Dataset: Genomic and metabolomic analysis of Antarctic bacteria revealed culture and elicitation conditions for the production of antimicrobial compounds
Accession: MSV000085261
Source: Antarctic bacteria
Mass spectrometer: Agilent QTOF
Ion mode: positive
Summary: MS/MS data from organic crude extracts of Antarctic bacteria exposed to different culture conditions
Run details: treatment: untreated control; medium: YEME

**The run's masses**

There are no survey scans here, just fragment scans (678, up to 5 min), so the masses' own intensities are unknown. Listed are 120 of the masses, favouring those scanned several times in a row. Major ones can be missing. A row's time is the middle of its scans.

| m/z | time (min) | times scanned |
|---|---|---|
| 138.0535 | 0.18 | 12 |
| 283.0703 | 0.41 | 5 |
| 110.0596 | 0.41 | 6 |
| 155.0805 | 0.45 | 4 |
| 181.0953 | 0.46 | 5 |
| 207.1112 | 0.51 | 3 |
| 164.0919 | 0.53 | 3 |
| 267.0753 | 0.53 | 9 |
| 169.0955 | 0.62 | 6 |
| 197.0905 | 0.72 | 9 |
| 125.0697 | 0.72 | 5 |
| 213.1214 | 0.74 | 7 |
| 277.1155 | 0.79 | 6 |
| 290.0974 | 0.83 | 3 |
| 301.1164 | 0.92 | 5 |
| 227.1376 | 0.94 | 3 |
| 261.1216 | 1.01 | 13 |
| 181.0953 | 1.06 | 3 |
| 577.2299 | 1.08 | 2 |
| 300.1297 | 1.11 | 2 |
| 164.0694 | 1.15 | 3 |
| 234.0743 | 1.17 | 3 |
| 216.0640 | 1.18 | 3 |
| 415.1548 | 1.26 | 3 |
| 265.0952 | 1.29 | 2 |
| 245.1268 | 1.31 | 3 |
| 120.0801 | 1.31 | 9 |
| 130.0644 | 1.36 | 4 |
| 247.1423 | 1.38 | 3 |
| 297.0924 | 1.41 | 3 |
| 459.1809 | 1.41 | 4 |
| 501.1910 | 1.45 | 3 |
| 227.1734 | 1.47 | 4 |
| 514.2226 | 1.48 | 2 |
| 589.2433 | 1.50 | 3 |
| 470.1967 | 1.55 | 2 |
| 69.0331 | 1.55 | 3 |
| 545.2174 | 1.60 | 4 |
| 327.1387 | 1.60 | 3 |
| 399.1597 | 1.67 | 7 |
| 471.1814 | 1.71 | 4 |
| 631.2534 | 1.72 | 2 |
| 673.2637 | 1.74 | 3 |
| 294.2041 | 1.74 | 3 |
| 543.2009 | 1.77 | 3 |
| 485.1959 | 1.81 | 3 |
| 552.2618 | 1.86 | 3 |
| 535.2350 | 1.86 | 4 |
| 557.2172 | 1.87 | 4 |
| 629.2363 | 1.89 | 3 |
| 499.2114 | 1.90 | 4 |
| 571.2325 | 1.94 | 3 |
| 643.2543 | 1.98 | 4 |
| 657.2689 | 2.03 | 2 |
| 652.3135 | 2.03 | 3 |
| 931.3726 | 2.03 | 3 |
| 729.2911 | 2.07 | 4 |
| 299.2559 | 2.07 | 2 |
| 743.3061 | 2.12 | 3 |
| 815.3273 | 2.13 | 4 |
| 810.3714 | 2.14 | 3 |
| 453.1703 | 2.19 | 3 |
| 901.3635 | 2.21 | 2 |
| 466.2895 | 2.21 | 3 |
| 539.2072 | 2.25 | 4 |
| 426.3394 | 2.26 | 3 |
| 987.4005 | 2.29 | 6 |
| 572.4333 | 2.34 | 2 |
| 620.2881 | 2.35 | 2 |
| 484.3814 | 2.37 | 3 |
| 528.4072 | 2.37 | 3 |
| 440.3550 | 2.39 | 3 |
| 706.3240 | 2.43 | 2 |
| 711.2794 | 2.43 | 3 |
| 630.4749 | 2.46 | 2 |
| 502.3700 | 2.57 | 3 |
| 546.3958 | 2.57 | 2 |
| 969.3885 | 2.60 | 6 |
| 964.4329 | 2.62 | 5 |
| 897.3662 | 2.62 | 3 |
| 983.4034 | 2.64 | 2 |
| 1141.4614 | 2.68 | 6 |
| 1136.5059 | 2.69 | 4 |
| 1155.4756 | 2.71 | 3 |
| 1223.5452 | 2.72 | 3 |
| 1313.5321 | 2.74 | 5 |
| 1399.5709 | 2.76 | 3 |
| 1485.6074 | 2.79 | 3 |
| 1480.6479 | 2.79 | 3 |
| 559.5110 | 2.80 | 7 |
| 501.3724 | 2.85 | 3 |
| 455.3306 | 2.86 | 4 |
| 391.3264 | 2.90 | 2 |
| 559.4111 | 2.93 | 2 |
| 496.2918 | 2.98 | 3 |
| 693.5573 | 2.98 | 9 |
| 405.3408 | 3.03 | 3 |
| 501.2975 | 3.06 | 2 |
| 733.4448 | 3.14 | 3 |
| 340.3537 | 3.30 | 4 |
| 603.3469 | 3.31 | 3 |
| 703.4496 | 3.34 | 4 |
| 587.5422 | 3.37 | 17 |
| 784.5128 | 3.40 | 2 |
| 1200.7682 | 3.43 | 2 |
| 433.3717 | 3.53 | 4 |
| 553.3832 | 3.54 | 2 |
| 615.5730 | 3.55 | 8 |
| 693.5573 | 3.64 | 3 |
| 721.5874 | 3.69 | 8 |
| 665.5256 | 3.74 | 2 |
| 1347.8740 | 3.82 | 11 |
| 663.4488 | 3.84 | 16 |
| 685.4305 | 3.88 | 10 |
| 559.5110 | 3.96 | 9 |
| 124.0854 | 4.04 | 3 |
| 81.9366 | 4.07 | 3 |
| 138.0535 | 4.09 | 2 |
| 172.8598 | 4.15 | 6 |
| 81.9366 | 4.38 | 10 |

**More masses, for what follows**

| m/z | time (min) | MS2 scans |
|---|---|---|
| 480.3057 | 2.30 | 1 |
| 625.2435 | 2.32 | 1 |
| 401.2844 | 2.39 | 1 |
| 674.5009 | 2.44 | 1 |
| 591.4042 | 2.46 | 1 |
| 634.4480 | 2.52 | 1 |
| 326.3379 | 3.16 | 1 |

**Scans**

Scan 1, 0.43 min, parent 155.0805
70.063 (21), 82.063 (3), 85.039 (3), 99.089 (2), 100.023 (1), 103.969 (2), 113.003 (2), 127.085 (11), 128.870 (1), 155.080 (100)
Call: [M+H]+ of C7H10N2O2: Cyclo-prolylglycine, O=C1NCC(=O)N2CCCC12, or an isomer much like it. Estimated probability 0.90.
Peak formulas, by exact mass: 70.063 C4H8N+ (C3H3NO2 lost); 85.039 C3H5N2O+ (C4H6O lost); 127.085 C6H11N2O+ (CO lost); 155.080 C7H11N2O2+ precursor

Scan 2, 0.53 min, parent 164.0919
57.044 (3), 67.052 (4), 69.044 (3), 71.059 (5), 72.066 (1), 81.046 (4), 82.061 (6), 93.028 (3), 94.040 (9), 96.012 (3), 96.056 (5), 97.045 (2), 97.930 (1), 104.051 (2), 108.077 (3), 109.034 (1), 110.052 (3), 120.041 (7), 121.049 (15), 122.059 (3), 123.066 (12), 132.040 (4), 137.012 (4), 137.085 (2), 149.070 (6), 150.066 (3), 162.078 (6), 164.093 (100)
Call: Level 3: C7H9N5 | [M+H]+ | 6-dimethylaminopurine or isomer | CN(C)c1ncnc2[nH]cnc12.
Peak formulas, by exact mass: 71.059 C3H7N2+ (C4H3N3 lost); 94.040 C4H4N3+ (C3H6N2 lost); 96.056 C4H6N3+ (C3H4N2 lost); 121.049 C5H5N4+ (C2H5N lost); 123.066 C5H7N4+ (C2H3N lost); 164.093 C7H10N5+ precursor

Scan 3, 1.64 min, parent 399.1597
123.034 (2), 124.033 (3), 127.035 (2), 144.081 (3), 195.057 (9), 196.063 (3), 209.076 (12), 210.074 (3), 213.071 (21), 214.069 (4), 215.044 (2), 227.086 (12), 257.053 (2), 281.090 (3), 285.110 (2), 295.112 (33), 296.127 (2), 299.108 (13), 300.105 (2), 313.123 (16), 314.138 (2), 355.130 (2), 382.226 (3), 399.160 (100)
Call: Likely formula C17H28O9 ([M+Na]+, ion C17H28NaO9+). Estimated probability 0.97.
Chance of each structure for C17H28O9 [M+Na]+: COC(=O)CC(C)OC(=O)CC(C)OC(=O)CC(C)OC(=O)CC(C)O (in silico) (0.20); not listed (0.80)
Peak formulas, by exact mass: 127.035 C4H8NaO3+; 209.076 C9H14NaO4+; 213.071 C8H14NaO5+; 227.086 C9H16NaO5+; 295.112 C13H20NaO6+; 299.108 C12H20NaO7+; 313.123 C13H22NaO7+ (C4H6O2 lost); 399.160 C17H28NaO9+ precursor

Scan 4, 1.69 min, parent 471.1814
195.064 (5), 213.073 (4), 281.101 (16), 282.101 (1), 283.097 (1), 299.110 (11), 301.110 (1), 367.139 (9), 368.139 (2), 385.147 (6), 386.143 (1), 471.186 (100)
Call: Likely CC(O)CC(=O)OC(C)CC(=O)OC(C)CC(=O)OC(C)CC(=O)OC(C)CC(=O)O (C20H32O11, [M+Na]+). Estimated probability 0.78.
Chance of each structure for C20H32O11 [M+Na]+: CC(O)CC(=O)OC(C)CC(=O)OC(C)CC(=O)OC(C)CC(=O)OC(C)CC(=O)O (0.78); not listed (0.22)
Peak formulas, by exact mass: 283.097 C17H15O4+; 301.110 C10H21O10+; 471.186 C20H32NaO11+ precursor

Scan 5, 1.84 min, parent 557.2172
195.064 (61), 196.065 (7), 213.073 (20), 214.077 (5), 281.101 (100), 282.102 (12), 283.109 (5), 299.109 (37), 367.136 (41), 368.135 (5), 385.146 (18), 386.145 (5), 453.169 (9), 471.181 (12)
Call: Likely CC(O)CC(=O)OC(C)CC(=O)OC(C)CC(=O)OC(C)CC(=O)OC(C)CC(=O)OC(C)CC(=O)O (C24H38O13, [M+Na]+). Estimated probability 0.78.
Chance of each structure for C24H38O13 [M+Na]+: CC(O)CC(=O)OC(C)CC(=O)OC(C)CC(=O)OC(C)CC(=O)OC(C)CC(=O)OC(C)CC(=O)O (0.78); not listed (0.22)
Peak formulas, by exact mass: 453.169 C20H30NaO10+

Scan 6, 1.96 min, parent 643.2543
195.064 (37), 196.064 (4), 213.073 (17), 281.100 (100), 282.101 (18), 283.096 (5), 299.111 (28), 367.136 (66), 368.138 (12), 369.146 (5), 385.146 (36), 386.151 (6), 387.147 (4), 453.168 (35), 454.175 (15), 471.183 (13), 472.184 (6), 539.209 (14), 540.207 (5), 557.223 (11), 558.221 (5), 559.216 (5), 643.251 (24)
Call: Likely CC(O)CC(=O)OC(C)CC(=O)OC(C)CC(=O)OC(C)CC(=O)OC(C)CC(=O)OC(C)CC(=O)OC(C)CC(=O)O (C28H44O15, [M+Na]+). Estimated probability 0.79.
Chance of each structure for C28H44O15 [M+Na]+: CC(O)CC(=O)OC(C)CC(=O)OC(C)CC(=O)OC(C)CC(=O)OC(C)CC(=O)OC(C)CC(=O)OC(C)CC(=O)O (0.79); not listed (0.21)
Peak formulas, by exact mass: 195.064 C10H11O4+; 387.147 C14H27O12+; 453.168 C20H30NaO10+; 643.251 C28H44NaO15+ precursor

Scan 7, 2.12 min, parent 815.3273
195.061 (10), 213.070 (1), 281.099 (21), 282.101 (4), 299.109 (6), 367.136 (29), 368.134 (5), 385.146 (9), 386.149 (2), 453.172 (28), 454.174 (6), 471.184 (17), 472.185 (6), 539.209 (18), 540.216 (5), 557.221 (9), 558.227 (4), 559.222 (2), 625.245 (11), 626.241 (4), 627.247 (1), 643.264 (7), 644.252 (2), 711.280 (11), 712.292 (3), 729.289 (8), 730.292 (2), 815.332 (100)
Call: Likely CC(O)CC(=O)OC(C)CC(=O)OC(C)CC(=O)OC(C)CC(=O)OC(C)CC(=O)OC(C)CC(=O)OC(C)CC(=O)OC(C)CC(=O)OC(C)CC(=O)O (C36H56O19, [M+Na]+). Estimated probability 0.77. Class: Carboxylic acids and derivatives.
Chance of each structure for C36H56O19 [M+Na]+: CC(O)CC(=O)OC(C)CC(=O)OC(C)CC(=O)OC(C)CC(=O)OC(C)CC(=O)OC(C)CC(=O)OC(C)CC(=O)OC(C)CC(=O)OC(C)CC(=O)O (0.77); not listed (0.23)
Peak formulas, by exact mass: 195.061 C8H12NaO4+; 213.070 C17H9+; 643.264 C30H43O15+; 815.332 C36H56NaO19+ precursor

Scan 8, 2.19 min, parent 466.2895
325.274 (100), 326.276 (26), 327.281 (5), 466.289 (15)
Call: Level 3: LPE 17:1 | C22H44NO7P | [M+H]+.
Peak formulas, by exact mass: 325.274 C20H37O3+; 466.289 C22H45NO7P+ precursor

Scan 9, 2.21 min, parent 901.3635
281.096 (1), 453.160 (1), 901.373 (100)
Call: Likely CC(O)CC(=O)OC(C)CC(=O)OC(C)CC(=O)OC(C)CC(=O)OC(C)CC(=O)OC(C)CC(=O)OC(C)CC(=O)OC(C)CC(=O)OC(C)CC(=O)OC(C)CC(=O)O (C40H62O21, [M+Na]+). This scan alone may not settle the call. Estimated probability 0.71.
Chance of each structure for C40H62O21 [M+Na]+: CC(O)CC(=O)OC(C)CC(=O)OC(C)CC(=O)OC(C)CC(=O)OC(C)CC(=O)OC(C)CC(=O)OC(C)CC(=O)OC(C)CC(=O)OC(C)CC(=O)OC(C)CC(=O)O (0.71); not listed (0.29)

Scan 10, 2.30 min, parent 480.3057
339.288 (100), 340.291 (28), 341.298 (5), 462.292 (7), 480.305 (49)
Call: lysophosphatidylethanolamine; LPE 18:1; C23H46NO7P; [M+H]+.
Peak formulas, by exact mass: 339.288 C21H39O3+; 462.292 C23H45NO6P+ (H2O lost); 480.305 C23H47NO7P+ precursor

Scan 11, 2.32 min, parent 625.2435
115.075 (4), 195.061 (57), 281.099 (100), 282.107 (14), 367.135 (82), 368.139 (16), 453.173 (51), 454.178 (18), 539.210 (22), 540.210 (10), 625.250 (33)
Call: Tentatively CC1CC(=O)OC(C)CC(=O)OC(C)CC(=O)OC(C)CC(=O)OC(C)CC(=O)OC(C)CC(=O)OC(C)CC(=O)O1 (C28H42O14, [M+Na]+). Estimated probability 0.58.
Chance of each structure for C28H42O14 [M+Na]+: CC1CC(=O)OC(C)CC(=O)OC(C)CC(=O)OC(C)CC(=O)OC(C)CC(=O)OC(C)CC(=O)OC(C)CC(=O)O1 (0.58); CCC1OC(=O)C(CC)OC(=O)C(CC)OC(=O)C(CC)OC(=O)C(CC)OC(=O)C(CC)OC(=O)C(CC)OC1=O (0.06); not listed (0.36)
Peak formulas, by exact mass: 115.075 C6H11O2+; 195.061 C8H12NaO4+; 625.250 C28H42NaO14+ precursor

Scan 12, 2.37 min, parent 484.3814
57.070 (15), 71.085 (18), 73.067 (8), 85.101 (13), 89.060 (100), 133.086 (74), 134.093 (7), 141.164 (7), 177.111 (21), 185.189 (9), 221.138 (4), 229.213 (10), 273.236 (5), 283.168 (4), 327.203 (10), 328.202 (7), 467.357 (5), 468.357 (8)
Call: Tentatively CCCCCCCCCCOCCOCCOCCOCCOCCOCCOCCO or a related isomer (C24H50O8, [M+NH4]+). Estimated probability 0.66.
Peak formulas, by exact mass: 57.070 C4H9+; 71.085 C5H11+; 85.101 C6H13+; 89.060 C4H9O2+; 133.086 C6H13O3+; 141.164 C10H21+; 177.111 C8H17O4+; 185.189 C12H25O+; 221.138 C10H21O5+; 327.203 C14H31O8+; 467.357 C24H51O8+ (NH3 lost)

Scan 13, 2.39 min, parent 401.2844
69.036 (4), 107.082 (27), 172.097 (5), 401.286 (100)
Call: Tentatively 2-[2-[2-[2-(2-decoxyethoxy)ethoxy]ethoxy]ethoxy]ethanol, CCCCCCCCCCOCCOCCOCCOCCOCCO or a related isomer (C20H42O6, [M+Na]+). This ion alone may not settle the call. Estimated probability 0.62.

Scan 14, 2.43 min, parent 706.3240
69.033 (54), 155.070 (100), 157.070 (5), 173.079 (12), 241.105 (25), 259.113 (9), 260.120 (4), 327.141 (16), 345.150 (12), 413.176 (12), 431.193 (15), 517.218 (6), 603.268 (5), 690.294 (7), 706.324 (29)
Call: Tentatively CC1CC(=O)OC(C)CC(=O)OC(C)CC(=O)OC(C)CC(=O)OC(C)CC(=O)OC(C)CC(=O)OC(C)CC(=O)OC(C)CC(=O)O1 (C32H48O16, [M+NH4]+). Estimated probability 0.65.
Chance of each structure for C32H48O16 [M+NH4]+: CC1CC(=O)OC(C)CC(=O)OC(C)CC(=O)OC(C)CC(=O)OC(C)CC(=O)OC(C)CC(=O)OC(C)CC(=O)OC(C)CC(=O)O1 (0.65); not listed (0.35)
Peak formulas, by exact mass: 69.033 C4H5O+; 155.070 C8H11O3+; 173.079 C8H13O4+; 241.105 C12H17O5+; 259.113 C19H15O+; 327.141 C16H23O7+; 413.176 C20H29O9+; 431.193 C20H31O10+; 603.268 C28H43O14+; 690.294 C31H48NO16+ (CH4 lost); 706.324 C32H52NO16+ precursor

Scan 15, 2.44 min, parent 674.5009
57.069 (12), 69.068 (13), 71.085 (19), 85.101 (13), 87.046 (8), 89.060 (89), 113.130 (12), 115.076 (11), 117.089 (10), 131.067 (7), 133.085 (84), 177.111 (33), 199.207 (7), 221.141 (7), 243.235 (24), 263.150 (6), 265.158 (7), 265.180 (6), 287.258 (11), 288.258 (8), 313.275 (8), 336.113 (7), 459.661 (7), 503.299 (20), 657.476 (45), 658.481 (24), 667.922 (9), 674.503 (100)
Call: Tentatively CCCCCCCCCCCOCCOCCOCCOCCOCCOCCOCCOCCOCCOCCOCCO or a related isomer (C33H68O12, [M+NH4]+). Estimated probability 0.53.
Peak formulas, by exact mass: 57.069 C4H9+; 69.068 C5H9+; 71.085 C5H11+; 85.101 C6H13+; 89.060 C4H9O2+; 115.076 C6H11O2+; 117.089 C6H13O2+; 133.085 C6H13O3+; 177.111 C8H17O4+; 199.207 C13H27O+; 265.158 C19H21O+; 265.180 C16H25O3+; 287.258 C17H35O3+; 336.113 C9H22NO12+; 657.476 C33H69O12+ (NH3 lost); 674.503 C33H72NO12+ precursor

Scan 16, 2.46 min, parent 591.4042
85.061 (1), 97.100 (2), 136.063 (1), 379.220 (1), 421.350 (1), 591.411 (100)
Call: Tentatively CCCCCCCCCCCOCCOCCOCCOCCOCCOCCOCCOCCOCCO or a related isomer (C29H60O10, [M+Na]+). This ion alone may not settle the call. Estimated probability 0.57.
Peak formulas, by exact mass: 97.100 C7H13+; 421.350 C23H49O6+; 591.411 C29H60NaO10+ precursor

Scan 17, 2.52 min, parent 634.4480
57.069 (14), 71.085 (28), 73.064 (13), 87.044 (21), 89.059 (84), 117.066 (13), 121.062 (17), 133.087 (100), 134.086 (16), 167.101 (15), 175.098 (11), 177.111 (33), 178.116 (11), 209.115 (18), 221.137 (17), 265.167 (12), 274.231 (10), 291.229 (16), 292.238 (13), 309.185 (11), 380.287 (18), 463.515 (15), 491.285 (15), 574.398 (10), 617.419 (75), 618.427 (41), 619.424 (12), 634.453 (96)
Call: [M+NH4]+ of C33H60O10: Nonoxynol-9, CCCCCCCCCc1ccc(OCCOCCOCCOCCOCCOCCOCCOCCOCCO)cc1, or an isomer much like it. Estimated probability 0.96.
Chance of each structure for C33H60O10 [M+NH4]+: Nonoxynol-9, CCCCCCCCCc1ccc(OCCOCCOCCOCCOCCOCCOCCOCCOCCO)cc1 (0.28); CCCCCCC(C)(C)c1ccc(OCCOCCOCCOCCOCCOCCOCCOCCOCCO)cc1 (0.07); CCC(C)CC(C)(CC)c1ccc(OCCOCCOCCOCCOCCOCCOCCOCCOCCO)cc1 (0.03); not listed (0.62)
Peak formulas, by exact mass: 57.069 C4H9+; 71.085 C5H11+; 73.064 C4H9O+; 87.044 C4H7O2+; 89.059 C4H9O2+; 133.087 C6H13O3+; 177.111 C8H17O4+; 209.115 C12H17O3+; 221.137 C10H21O5+; 291.229 C19H31O2+; 309.185 C21H25O2+; 491.285 C24H43O10+; 574.398 C30H56NO9+ (C3H8O lost); 617.419 C33H61O10+ (NH3 lost); 634.453 C33H64NO10+ precursor

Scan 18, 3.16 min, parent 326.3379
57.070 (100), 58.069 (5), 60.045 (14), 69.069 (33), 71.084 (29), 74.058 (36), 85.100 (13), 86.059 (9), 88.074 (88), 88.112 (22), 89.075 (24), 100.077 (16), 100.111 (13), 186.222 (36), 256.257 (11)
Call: Tentatively amylamine-C16:0, CCCCCCCCCCCCCCCC(=O)NCCCCC or a related isomer (C21H43NO, [M+H]+). Estimated probability 0.51.
Chance of each structure for C21H43NO [M+H]+: amylamine-C16:0, CCCCCCCCCCCCCCCC(=O)NCCCCC (0.36); not listed (0.64)
Peak formulas, by exact mass: 57.070 C4H9+; 60.045 C2H6NO+; 69.069 C5H9+; 71.084 C5H11+; 74.058 C3H8NO+; 85.100 C6H13+; 86.059 C4H8NO+; 88.074 C4H10NO+; 88.112 C5H14N+; 100.111 C6H14N+; 186.222 C12H28N+

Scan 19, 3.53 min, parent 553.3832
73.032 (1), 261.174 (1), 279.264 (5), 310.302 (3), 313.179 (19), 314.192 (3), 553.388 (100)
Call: Tentatively vitamin e succinate, Cc1c(C)c2c(c(C)c1OC(=O)CCC(=O)O)CCC(C)(CCCC(C)CCCC(C)CCCC(C)C)O2 or a related isomer (C33H54O5, [M+Na]+). Estimated probability 0.63.
Peak formulas, by exact mass: 279.264 C17H36NaO+; 553.388 C33H54NaO5+ precursor

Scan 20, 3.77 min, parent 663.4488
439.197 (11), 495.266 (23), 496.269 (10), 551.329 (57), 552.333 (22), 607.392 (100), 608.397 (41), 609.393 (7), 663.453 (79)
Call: Level 2: Tris(2,4-di-tert-butylphenyl)phosphate | C42H63O4P | [M+H]+ | CC(C)(C)c1ccc(OP(=O)(Oc2ccc(C(C)(C)C)cc2C(C)(C)C)Oc2ccc(C(C)(C)C)cc2C(C)(C)C)c(C(C)(C)C)c1.
Peak formulas, by exact mass: 495.266 C30H40O4P+; 551.329 C34H48O4P+; 607.392 C38H56O4P+ (C4H8 lost); 663.453 C42H64O4P+ precursor

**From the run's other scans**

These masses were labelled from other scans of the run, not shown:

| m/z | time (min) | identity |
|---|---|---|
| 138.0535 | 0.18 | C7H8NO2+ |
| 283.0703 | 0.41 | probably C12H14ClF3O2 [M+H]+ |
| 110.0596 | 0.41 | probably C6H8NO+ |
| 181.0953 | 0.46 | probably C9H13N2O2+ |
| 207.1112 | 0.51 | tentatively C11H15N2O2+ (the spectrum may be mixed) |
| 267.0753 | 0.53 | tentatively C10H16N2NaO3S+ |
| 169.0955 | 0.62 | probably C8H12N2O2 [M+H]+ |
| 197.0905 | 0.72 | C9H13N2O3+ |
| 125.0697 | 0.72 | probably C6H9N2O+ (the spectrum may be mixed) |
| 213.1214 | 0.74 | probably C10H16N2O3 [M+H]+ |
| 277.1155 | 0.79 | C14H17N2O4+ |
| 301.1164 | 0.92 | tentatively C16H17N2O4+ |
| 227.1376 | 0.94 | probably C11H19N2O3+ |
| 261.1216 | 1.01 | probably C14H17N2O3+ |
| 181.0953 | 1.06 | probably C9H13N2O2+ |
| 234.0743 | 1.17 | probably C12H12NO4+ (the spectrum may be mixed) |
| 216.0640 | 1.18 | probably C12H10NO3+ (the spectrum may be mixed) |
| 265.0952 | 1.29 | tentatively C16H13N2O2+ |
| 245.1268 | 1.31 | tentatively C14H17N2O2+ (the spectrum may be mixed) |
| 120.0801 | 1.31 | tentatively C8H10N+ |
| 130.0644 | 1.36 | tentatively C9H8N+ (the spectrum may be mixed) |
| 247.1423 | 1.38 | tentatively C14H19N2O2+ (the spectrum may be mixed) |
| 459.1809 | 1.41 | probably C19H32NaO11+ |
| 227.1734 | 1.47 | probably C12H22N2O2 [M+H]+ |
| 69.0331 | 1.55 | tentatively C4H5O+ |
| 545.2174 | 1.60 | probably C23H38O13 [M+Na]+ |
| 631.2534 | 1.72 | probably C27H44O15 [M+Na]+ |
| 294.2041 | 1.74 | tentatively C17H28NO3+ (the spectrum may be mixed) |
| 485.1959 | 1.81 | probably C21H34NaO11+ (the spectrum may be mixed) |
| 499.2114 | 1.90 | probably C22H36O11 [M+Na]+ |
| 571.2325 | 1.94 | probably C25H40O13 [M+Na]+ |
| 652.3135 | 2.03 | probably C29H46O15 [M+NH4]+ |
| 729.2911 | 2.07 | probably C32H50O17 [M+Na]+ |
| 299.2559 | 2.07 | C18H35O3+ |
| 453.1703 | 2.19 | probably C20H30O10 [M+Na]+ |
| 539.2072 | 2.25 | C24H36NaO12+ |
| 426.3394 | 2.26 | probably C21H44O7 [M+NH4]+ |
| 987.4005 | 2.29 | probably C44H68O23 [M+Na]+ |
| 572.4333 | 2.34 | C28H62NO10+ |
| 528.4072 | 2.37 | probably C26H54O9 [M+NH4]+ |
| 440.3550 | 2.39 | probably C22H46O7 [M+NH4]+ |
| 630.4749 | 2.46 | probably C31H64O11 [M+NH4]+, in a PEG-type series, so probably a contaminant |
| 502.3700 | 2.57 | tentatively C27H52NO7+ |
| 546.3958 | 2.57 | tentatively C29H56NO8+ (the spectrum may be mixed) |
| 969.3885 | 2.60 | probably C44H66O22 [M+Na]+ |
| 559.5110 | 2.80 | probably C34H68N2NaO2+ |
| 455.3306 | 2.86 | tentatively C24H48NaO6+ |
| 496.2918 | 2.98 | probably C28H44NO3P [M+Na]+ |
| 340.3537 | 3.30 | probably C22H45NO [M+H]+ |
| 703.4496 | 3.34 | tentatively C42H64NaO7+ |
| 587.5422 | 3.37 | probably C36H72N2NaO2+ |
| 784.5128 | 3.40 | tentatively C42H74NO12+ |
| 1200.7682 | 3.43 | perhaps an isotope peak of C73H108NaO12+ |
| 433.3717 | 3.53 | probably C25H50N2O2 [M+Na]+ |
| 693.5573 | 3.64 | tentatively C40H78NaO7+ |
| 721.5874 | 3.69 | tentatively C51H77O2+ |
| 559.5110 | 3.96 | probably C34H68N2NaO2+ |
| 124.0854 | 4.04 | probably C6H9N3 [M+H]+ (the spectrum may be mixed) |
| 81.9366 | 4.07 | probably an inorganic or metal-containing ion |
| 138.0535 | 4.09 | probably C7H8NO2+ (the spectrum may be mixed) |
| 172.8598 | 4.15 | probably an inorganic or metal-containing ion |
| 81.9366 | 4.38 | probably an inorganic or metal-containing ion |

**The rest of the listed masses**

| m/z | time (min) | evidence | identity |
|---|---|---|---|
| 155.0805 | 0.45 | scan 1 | Cyclo-prolylglycine or an isomer, C7H10N2O2 [M+H]+ |
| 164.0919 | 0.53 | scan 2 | tentatively 6-dimethylaminopurine or an isomer, C7H9N5 [M+H]+ |
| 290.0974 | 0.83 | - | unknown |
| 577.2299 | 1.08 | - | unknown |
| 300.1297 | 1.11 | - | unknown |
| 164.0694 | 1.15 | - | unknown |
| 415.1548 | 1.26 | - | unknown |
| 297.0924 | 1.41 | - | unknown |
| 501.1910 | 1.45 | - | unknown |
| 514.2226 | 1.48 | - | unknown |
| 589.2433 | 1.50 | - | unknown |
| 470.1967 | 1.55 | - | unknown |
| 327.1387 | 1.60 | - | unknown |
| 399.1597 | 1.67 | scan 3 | probably C17H28O9 [M+Na]+ |
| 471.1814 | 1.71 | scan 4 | likely CC(O)CC(=O)OC(C)CC(=O)OC(C)CC(=O)OC(C)CC(=O)OC(C)CC(=O)O, C20H32O11 [M+Na]+ |
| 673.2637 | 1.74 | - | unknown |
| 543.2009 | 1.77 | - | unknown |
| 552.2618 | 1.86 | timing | probably [M+NH4]+ of the molecule that gives 557.2172 (C24H38O13), usually a lab contaminant |
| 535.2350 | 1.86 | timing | probably [M+H]+ of the molecule that gives 557.2172 (C24H38O13), usually a lab contaminant |
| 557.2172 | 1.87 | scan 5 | likely CC(O)CC(=O)OC(C)CC(=O)OC(C)CC(=O)OC(C)CC(=O)OC(C)CC(=O)OC(C)CC(=O)O, C24H38O13 [M+Na]+, usually a lab contaminant |
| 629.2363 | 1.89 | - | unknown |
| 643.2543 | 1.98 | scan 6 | likely CC(O)CC(=O)OC(C)CC(=O)OC(C)CC(=O)OC(C)CC(=O)OC(C)CC(=O)OC(C)CC(=O)OC(C)CC(=O)O, C28H44O15 [M+Na]+, usually a lab contaminant |
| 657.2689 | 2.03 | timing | probably [M+Na]+ of the molecule that gives 652.3135 (C29H46O15) |
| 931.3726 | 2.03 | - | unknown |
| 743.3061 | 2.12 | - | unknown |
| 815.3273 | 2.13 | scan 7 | likely CC(O)CC(=O)OC(C)CC(=O)OC(C)CC(=O)OC(C)CC(=O)OC(C)CC(=O)OC(C)CC(=O)OC(C)CC(=O)OC(C)CC(=O)OC(C)CC(=O)O, C36H56O19 [M+Na]+, usually a lab contaminant |
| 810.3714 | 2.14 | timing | probably [M+NH4]+ of the molecule that gives 815.3273 (C36H56O19), usually a lab contaminant |
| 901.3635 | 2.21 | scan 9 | likely CC(O)CC(=O)OC(C)CC(=O)OC(C)CC(=O)OC(C)CC(=O)OC(C)CC(=O)OC(C)CC(=O)OC(C)CC(=O)OC(C)CC(=O)OC(C)CC(=O)OC(C)CC(=O)O, C40H62O21 [M+Na]+ |
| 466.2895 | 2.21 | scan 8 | LPE 17:1, C22H44NO7P [M+H]+ |
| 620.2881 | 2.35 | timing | probably [M+NH4]+ of the molecule that gives 625.2435 (C28H42O14), usually a lab contaminant |
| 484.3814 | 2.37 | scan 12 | tentatively CCCCCCCCCCOCCOCCOCCOCCOCCOCCOCCO or an isomer, C24H50O8 [M+NH4]+, usually a lab contaminant |
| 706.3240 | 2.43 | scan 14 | tentatively CC1CC(=O)OC(C)CC(=O)OC(C)CC(=O)OC(C)CC(=O)OC(C)CC(=O)OC(C)CC(=O)OC(C)CC(=O)OC(C)CC(=O)O1, C32H48O16 [M+NH4]+, usually a lab contaminant |
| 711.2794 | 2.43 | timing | probably [M+Na]+ of the molecule that gives 706.3240 (C32H48O16), usually a lab contaminant |
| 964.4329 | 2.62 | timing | probably [M+NH4]+ of the molecule that gives 969.3885 (C44H66O22) |
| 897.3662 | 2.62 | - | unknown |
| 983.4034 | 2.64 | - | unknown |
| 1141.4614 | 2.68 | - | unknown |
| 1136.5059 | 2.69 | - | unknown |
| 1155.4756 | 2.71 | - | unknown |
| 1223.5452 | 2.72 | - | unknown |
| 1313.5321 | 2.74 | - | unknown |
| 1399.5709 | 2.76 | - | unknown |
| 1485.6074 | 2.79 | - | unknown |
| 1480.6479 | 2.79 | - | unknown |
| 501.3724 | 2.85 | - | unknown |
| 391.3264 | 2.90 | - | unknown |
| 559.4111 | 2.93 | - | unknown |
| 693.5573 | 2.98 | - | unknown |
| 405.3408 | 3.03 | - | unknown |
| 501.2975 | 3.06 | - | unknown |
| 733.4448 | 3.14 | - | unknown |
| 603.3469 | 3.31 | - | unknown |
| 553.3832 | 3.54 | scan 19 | tentatively vitamin e succinate or an isomer, C33H54O5 [M+Na]+ |
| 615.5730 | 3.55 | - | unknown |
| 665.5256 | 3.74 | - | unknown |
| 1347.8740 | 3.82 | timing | probably [2M+Na]+ of the molecule that gives 663.4488 (putatively Tris(2,4-di-tert-butylphenyl)phosphate), usually a lab contaminant |
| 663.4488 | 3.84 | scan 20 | putatively Tris(2,4-di-tert-butylphenyl)phosphate, C42H63O4P [M+H]+, usually a lab contaminant |
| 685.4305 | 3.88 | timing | probably [M+Na]+ of the molecule that gives 663.4488 (putatively Tris(2,4-di-tert-butylphenyl)phosphate), usually a lab contaminant |
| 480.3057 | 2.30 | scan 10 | LPE 18:1, C23H46NO7P [M+H]+ |
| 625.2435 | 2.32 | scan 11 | tentatively CC1CC(=O)OC(C)CC(=O)OC(C)CC(=O)OC(C)CC(=O)OC(C)CC(=O)OC(C)CC(=O)OC(C)CC(=O)O1, C28H42O14 [M+Na]+, usually a lab contaminant |
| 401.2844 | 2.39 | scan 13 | tentatively 2-[2-[2-[2-(2-decoxyethoxy)ethoxy]ethoxy]ethoxy]ethanol or an isomer, C20H42O6 [M+Na]+, usually a lab contaminant |
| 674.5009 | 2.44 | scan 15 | tentatively CCCCCCCCCCCOCCOCCOCCOCCOCCOCCOCCOCCOCCOCCOCCO or an isomer, C33H68O12 [M+NH4]+, usually a lab contaminant |
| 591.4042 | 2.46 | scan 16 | tentatively CCCCCCCCCCCOCCOCCOCCOCCOCCOCCOCCOCCOCCO or an isomer, C29H60O10 [M+Na]+, usually a lab contaminant |
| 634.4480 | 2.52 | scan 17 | Nonoxynol-9 or an isomer, C33H60O10 [M+NH4]+, usually a lab contaminant |
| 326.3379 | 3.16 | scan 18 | tentatively amylamine-C16:0 or an isomer, C21H43NO [M+H]+, usually a lab contaminant |

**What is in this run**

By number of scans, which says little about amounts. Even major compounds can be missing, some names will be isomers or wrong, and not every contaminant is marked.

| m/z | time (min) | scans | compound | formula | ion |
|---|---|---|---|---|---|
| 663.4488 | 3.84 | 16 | putatively Tris(2,4-di-tert-butylphenyl)phosphate, usually a lab contaminant | C42H63O4P | [M+H]+ |
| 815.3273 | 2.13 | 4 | likely CC(O)CC(=O)OC(C)CC(=O)OC(C)CC(=O)OC(C)CC(=O)OC(C)CC(=O)OC(C)CC(=O)OC(C)CC(=O)OC(C)CC(=O)OC(C)CC(=O)O, usually a lab contaminant | C36H56O19 | [M+Na]+ |
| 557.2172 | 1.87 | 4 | likely CC(O)CC(=O)OC(C)CC(=O)OC(C)CC(=O)OC(C)CC(=O)OC(C)CC(=O)OC(C)CC(=O)O, usually a lab contaminant | C24H38O13 | [M+Na]+ |
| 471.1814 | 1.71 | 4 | likely CC(O)CC(=O)OC(C)CC(=O)OC(C)CC(=O)OC(C)CC(=O)OC(C)CC(=O)O | C20H32O11 | [M+Na]+ |
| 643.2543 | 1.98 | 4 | likely CC(O)CC(=O)OC(C)CC(=O)OC(C)CC(=O)OC(C)CC(=O)OC(C)CC(=O)OC(C)CC(=O)OC(C)CC(=O)O, usually a lab contaminant | C28H44O15 | [M+Na]+ |
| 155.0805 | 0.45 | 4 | Cyclo-prolylglycine or an isomer | C7H10N2O2 | [M+H]+ |
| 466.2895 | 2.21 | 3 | LPE 17:1 | C22H44NO7P | [M+H]+ |
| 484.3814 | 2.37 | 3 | tentatively CCCCCCCCCCOCCOCCOCCOCCOCCOCCOCCO or an isomer, usually a lab contaminant | C24H50O8 | [M+NH4]+ |
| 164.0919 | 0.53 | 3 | tentatively 6-dimethylaminopurine or an isomer | C7H9N5 | [M+H]+ |
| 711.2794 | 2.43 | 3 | tentatively CC1CC(=O)OC(C)CC(=O)OC(C)CC(=O)OC(C)CC(=O)OC(C)CC(=O)OC(C)CC(=O)OC(C)CC(=O)OC(C)CC(=O)O1, usually a lab contaminant | C32H48O16 | probably [M+Na]+ |
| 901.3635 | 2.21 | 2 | likely CC(O)CC(=O)OC(C)CC(=O)OC(C)CC(=O)OC(C)CC(=O)OC(C)CC(=O)OC(C)CC(=O)OC(C)CC(=O)OC(C)CC(=O)OC(C)CC(=O)OC(C)CC(=O)O | C40H62O21 | [M+Na]+ |
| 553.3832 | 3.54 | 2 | tentatively vitamin e succinate or an isomer | C33H54O5 | [M+Na]+ |
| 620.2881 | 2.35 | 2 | tentatively CC1CC(=O)OC(C)CC(=O)OC(C)CC(=O)OC(C)CC(=O)OC(C)CC(=O)OC(C)CC(=O)OC(C)CC(=O)O1, usually a lab contaminant | C28H42O14 | probably [M+NH4]+ |
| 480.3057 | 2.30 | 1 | LPE 18:1 | C23H46NO7P | [M+H]+ |
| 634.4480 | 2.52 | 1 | Nonoxynol-9 or an isomer, usually a lab contaminant | C33H60O10 | [M+NH4]+ |
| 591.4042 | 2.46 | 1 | tentatively CCCCCCCCCCCOCCOCCOCCOCCOCCOCCOCCOCCOCCO or an isomer, usually a lab contaminant | C29H60O10 | [M+Na]+ |
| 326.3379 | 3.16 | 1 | tentatively amylamine-C16:0 or an isomer, usually a lab contaminant | C21H43NO | [M+H]+ |
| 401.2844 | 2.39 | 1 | tentatively 2-[2-[2-[2-(2-decoxyethoxy)ethoxy]ethoxy]ethoxy]ethanol or an isomer, usually a lab contaminant | C20H42O6 | [M+Na]+ |
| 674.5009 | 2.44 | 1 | tentatively CCCCCCCCCCCOCCOCCOCCOCCOCCOCCOCCOCCOCCOCCOCCO or an isomer, usually a lab contaminant | C33H68O12 | [M+NH4]+ |